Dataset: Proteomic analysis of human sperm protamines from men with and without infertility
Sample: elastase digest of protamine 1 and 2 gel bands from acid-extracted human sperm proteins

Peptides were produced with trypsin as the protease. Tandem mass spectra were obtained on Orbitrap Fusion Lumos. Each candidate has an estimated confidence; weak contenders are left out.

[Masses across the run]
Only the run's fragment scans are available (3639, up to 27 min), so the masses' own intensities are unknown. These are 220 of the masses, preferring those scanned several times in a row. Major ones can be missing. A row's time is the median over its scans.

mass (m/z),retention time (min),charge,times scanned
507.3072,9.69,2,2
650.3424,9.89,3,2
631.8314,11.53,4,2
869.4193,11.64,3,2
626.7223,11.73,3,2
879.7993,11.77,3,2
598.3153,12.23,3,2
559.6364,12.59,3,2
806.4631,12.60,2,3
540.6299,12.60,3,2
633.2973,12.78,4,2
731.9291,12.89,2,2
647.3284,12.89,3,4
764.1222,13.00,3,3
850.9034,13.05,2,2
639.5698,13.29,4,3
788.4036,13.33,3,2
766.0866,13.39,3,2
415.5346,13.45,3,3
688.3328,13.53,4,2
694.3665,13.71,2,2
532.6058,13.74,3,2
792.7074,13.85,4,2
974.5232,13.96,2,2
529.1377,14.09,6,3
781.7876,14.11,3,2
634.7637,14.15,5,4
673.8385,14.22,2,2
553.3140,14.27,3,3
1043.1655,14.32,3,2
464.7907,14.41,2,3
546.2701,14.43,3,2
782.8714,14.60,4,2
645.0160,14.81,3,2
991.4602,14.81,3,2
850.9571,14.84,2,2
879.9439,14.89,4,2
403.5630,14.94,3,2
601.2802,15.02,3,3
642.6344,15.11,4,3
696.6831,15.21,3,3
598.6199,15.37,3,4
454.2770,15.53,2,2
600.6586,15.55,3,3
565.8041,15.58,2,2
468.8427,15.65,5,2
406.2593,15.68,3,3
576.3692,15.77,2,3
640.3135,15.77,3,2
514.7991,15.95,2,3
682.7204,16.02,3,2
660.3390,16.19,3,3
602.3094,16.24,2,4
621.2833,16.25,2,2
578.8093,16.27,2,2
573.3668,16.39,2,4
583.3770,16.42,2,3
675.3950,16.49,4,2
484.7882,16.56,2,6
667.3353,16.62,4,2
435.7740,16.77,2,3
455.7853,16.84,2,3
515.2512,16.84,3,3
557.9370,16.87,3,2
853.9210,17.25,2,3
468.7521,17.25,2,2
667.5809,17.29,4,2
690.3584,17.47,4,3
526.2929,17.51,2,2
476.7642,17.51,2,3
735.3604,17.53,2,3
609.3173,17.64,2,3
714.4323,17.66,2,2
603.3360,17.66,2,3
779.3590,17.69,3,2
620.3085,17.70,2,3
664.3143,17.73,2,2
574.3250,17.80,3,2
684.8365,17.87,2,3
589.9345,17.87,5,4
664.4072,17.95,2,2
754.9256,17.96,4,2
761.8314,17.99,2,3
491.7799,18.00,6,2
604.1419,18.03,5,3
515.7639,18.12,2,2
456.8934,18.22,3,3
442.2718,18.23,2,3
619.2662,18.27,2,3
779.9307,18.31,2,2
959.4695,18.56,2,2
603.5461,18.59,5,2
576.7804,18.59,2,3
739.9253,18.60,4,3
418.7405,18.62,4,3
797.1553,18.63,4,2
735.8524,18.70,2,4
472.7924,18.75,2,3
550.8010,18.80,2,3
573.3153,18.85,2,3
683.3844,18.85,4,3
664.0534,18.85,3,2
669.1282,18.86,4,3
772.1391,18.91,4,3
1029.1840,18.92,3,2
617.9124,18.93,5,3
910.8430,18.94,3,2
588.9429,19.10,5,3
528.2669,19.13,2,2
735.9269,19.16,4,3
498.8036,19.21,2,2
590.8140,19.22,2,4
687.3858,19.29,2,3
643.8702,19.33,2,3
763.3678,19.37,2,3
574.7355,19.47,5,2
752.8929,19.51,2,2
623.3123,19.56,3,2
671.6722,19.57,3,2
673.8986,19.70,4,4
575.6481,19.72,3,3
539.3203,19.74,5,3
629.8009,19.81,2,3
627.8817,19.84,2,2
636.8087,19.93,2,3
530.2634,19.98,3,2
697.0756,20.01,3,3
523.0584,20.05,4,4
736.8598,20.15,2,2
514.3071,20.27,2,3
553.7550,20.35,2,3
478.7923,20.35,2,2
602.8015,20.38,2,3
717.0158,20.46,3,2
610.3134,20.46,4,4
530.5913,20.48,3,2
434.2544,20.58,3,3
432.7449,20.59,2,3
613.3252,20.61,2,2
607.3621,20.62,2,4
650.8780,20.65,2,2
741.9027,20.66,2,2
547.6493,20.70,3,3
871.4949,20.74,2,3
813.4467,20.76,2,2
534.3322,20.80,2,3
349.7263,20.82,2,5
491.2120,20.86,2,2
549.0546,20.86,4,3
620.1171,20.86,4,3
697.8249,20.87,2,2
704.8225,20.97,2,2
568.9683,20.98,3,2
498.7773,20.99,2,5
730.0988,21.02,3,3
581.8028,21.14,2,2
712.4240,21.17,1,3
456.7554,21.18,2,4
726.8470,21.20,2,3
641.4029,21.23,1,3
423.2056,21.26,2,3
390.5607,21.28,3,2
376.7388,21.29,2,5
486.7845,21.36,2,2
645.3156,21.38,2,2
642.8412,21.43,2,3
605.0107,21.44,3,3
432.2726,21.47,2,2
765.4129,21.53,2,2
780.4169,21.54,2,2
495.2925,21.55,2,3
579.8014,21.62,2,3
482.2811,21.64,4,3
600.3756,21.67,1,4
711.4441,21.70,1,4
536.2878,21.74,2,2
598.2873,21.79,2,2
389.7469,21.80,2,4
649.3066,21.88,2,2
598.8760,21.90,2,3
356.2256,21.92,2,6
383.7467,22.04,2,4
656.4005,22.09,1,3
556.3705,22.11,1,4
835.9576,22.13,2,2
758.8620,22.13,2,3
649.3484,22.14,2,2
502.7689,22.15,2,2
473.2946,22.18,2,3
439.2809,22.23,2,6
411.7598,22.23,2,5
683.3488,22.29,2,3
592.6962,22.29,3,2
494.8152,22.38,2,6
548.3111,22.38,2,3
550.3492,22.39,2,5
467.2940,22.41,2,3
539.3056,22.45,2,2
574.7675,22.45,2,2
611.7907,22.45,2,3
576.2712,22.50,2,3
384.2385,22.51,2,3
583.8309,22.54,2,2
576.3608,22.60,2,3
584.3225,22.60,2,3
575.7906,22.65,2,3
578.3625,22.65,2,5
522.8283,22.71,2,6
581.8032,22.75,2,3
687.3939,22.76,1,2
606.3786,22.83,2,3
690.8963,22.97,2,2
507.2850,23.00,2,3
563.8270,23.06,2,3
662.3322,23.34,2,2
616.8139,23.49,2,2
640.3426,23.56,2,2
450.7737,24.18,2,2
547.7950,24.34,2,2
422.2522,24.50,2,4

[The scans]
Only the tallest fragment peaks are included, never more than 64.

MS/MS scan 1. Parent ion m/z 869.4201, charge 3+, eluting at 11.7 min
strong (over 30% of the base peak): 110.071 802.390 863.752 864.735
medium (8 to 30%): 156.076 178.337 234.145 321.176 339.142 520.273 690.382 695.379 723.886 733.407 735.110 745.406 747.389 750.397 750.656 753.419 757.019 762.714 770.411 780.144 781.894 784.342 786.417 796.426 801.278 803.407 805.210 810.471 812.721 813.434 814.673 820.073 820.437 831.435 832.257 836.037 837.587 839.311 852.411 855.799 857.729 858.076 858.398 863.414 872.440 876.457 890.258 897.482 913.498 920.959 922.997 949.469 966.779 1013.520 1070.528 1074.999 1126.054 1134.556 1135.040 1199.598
Assigned peaks: 110.071 (imm(H)), 234.145 (y2), 321.176 (y3), 339.142 (b3), 802.390 (y20+++), 852.411 (y14++), 863.414 (precursor-H2O+++), 863.752 (precursor-NH3+++), 920.959 (y15++), 949.469 (y16++), 1013.520 (y17++), 1070.528 (y18++), 1074.999 (b18++), 1126.054 (y19-NH3++), 1134.556 (y19++), 1135.040 (b19-NH3++), 1199.598 (y10)
Assignment: NSHQNKGHYQNVVEVREEHSSK (prob. 90%)
Source protein: Semenogelin-1 (SEMG1, P04279)

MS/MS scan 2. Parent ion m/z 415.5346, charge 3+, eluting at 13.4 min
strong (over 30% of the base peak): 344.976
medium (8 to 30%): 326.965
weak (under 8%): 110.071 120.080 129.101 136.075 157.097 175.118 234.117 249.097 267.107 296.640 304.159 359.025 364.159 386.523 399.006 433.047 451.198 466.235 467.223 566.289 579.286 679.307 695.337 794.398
Assigned peaks: 110.071 (imm(H)), 136.075 (imm(Y)), 157.097 (a2), 175.118 (y1), 234.117 (y3++), 304.159 (y2), 364.159 (internal PEH), 386.523 (y9+++), 451.198 (b4), 466.235 (y7++), 467.223 (y3), 566.289 (y4), 579.286 (y9++), 679.307 (b6), 695.337 (y5), 794.398 (y6)
Assignment: SPEHVEVYER (prob. 99%)
Source protein: Protamine-2 (PRM2, P04554)

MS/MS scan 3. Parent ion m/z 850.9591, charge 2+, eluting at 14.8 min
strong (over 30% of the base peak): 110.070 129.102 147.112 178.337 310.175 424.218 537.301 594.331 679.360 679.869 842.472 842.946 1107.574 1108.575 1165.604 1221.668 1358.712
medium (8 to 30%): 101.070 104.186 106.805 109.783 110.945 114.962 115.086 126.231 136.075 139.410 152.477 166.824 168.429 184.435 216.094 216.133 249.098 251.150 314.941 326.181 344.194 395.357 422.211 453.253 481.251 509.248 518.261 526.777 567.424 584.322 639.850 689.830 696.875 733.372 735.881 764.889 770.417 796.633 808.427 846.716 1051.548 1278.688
Assigned peaks: 101.070 (imm(Q)), 110.070 (imm(H)), 129.102 (y1-H2O), 136.075 (imm(Y)), 147.112 (y1), 216.133 (b2), 310.175 (y2), 326.181 (b3-H2O), 344.194 (b3), 424.218 (y3), 453.253 (a4), 481.251 (b4), 537.301 (y4), 594.331 (b5), 679.360 (y12++), 1107.574 (y10), 1108.575 (y10 isotope)
Assignment: SKQHLGGSQQLLNYK (prob. 99%)
Source protein: Semenogelin-2 (SEMG2, Q02383)

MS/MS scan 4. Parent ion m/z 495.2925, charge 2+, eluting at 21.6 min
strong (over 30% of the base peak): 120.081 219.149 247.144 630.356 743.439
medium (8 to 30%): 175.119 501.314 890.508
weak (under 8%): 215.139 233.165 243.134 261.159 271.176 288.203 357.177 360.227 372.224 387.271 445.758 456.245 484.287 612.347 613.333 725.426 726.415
Assigned peaks: 120.081 (imm(F)), 175.119 (y1), 215.139 (internal LE-CO), 219.149 (a2), 233.165 (internal FL-CO), 243.134 (internal LE), 247.144 (b2), 261.159 (internal FL), 271.176 (y2-NH3), 288.203 (y2), 357.177 (internal LEN), 360.227 (b3), 372.224 (y6++), 387.271 (y3), 445.758 (y7++), 456.245 (internal LENV), 484.287 (y4-NH3), 501.314 (y4), 612.347 (y5-H2O), 613.333 (y5-NH3), 630.356 (y5), 725.426 (y6-H2O), 726.415 (y6-NH3), 743.439 (y6), 890.508 (y7)
Assignment: VFLENVIR (prob. 99%)
Source protein: Histone H4 (H4C1, P62805)

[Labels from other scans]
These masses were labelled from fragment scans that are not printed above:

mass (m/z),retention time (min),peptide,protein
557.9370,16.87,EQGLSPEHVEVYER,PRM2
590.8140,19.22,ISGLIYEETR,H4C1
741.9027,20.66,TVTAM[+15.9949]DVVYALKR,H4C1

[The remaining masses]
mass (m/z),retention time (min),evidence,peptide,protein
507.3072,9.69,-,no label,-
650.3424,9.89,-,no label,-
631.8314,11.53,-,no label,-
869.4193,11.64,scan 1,NSHQNKGHYQNVVEVREEHSSK,SEMG1
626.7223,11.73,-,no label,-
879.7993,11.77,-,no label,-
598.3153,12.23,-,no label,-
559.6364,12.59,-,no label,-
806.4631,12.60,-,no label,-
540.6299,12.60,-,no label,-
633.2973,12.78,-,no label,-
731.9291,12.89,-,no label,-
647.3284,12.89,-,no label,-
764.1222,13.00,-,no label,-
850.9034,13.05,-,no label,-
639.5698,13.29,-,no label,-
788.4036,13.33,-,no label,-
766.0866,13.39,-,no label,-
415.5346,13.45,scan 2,SPEHVEVYER,PRM2
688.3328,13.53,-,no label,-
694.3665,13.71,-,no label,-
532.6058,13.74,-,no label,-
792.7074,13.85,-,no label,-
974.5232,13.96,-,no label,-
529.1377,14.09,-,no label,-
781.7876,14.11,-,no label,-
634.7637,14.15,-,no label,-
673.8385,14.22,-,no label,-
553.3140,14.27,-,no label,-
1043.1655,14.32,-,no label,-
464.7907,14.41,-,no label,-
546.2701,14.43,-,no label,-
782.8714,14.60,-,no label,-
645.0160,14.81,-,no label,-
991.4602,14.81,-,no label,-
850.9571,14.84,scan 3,SKQHLGGSQQLLNYK,SEMG2
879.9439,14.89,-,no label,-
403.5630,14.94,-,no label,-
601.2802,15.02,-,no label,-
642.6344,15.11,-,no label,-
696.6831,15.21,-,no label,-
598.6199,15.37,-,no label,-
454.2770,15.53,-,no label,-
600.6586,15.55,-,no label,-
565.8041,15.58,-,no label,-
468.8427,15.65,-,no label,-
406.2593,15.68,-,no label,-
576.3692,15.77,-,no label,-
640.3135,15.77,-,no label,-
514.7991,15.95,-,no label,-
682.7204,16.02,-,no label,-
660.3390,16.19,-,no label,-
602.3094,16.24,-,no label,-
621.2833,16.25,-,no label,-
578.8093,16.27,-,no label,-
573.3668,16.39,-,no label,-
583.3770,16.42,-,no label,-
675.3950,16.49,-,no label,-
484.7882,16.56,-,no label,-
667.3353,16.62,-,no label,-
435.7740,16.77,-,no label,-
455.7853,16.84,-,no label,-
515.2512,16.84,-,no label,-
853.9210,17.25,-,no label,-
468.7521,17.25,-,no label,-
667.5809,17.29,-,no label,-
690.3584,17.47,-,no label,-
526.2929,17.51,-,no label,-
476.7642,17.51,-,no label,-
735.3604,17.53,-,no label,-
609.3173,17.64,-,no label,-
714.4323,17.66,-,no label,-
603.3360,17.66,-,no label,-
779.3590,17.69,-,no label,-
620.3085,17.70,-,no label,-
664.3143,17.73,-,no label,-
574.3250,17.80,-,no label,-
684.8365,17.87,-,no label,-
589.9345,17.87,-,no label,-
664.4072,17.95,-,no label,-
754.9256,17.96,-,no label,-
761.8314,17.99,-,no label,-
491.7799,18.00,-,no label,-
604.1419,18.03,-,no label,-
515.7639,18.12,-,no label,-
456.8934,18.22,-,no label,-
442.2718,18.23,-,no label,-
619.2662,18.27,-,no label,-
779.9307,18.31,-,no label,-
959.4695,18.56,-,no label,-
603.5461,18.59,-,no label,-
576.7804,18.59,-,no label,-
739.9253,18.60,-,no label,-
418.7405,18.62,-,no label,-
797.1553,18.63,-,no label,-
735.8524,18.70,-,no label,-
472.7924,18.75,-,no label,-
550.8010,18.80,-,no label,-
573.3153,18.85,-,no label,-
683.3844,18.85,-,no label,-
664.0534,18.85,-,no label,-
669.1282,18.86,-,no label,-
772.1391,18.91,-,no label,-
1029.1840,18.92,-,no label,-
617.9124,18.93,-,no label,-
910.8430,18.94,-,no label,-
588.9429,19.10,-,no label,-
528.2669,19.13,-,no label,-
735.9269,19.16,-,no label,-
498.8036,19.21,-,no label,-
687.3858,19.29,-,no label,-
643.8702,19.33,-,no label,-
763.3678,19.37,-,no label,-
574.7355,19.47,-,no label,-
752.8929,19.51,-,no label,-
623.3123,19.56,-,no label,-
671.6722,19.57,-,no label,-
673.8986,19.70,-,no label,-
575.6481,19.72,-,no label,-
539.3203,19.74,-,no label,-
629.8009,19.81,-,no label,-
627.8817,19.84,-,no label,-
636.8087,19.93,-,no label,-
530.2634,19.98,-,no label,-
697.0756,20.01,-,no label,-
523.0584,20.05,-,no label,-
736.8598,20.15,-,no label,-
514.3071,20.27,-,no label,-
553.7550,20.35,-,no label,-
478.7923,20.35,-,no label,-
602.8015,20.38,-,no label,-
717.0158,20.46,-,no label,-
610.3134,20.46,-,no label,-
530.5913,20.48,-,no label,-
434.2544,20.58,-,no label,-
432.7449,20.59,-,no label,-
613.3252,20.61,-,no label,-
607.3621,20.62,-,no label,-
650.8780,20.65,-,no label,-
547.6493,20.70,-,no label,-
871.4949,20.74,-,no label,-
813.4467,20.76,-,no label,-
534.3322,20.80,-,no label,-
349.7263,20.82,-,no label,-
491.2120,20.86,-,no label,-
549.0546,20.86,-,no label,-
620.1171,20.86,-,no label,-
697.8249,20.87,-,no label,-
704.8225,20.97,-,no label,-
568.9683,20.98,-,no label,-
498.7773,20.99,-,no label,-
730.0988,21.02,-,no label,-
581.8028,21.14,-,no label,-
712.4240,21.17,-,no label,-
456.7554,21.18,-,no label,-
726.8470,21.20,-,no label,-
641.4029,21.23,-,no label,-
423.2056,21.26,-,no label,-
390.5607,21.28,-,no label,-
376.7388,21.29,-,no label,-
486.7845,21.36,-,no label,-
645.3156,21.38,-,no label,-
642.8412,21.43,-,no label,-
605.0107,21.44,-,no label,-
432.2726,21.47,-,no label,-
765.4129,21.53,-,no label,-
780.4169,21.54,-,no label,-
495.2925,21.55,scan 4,VFLENVIR,H4C1
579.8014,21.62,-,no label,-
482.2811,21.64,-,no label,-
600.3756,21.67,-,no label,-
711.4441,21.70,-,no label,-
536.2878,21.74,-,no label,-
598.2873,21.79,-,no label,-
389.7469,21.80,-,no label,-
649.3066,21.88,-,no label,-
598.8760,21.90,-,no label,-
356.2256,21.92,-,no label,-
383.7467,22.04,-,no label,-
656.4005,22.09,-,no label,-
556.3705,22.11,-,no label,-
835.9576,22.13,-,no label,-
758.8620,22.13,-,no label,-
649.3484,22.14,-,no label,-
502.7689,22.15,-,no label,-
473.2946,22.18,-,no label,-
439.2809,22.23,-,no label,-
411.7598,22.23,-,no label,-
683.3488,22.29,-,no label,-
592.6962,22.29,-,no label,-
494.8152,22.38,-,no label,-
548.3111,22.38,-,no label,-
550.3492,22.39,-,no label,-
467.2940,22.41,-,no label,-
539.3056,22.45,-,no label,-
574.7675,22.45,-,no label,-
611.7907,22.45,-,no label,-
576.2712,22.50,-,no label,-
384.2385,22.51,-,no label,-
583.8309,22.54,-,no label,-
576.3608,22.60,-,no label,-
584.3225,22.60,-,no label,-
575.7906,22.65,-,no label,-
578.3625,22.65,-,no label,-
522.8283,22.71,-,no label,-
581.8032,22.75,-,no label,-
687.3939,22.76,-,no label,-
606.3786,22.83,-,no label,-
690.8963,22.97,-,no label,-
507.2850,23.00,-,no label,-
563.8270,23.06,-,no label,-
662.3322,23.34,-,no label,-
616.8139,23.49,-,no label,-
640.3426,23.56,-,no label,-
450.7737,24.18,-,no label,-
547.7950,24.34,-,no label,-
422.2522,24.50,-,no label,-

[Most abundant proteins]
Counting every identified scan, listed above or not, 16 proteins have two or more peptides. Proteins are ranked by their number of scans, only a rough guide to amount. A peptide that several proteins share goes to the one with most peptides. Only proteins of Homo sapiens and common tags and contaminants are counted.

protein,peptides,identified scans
"Semenogelin-1 (SEMG1, P04279)",24,49
"Semenogelin-2 (SEMG2, Q02383)",10,17
"Histone H4 (H4C1, P62805)",6,13
"Protamine-2 (PRM2, P04554)",6,12
"Keratin, type I cytoskeletal 10 (KRT10, P13645), a common contaminant",8,9
"Keratin, type II cytoskeletal 1 (KRT1, P04264), a common contaminant",5,7
"Histone H2A type 1-A (H2AC1, Q96QV6) (or a close relative)",4,6
"Histone H2B type 1-A (H2BC1, Q96A08)",4,6
"Histone H2A.Z (H2AZ1, P0C0S5) (or a close relative)",2,5
"Keratin, type II cytoskeletal 2 epidermal (KRT2, P35908), a common contaminant",4,4
"Protein S100-A9 (S100A9, P06702)",2,3
"Cytochrome c (CYCS, P99999)",2,3
"Sperm-associated microtubule inner protein 10 (SPMIP10, Q6ZNM6)",2,2
"Sperm protein associated with the nucleus on the X chromosome B1 (SPANXB1, Q9NS25) (or a close relative)",2,2
"Testis-specific H1 histone (H1-7, Q75WM6)",2,2
"A-kinase anchor protein 4 (AKAP4, Q5JQC9)",2,2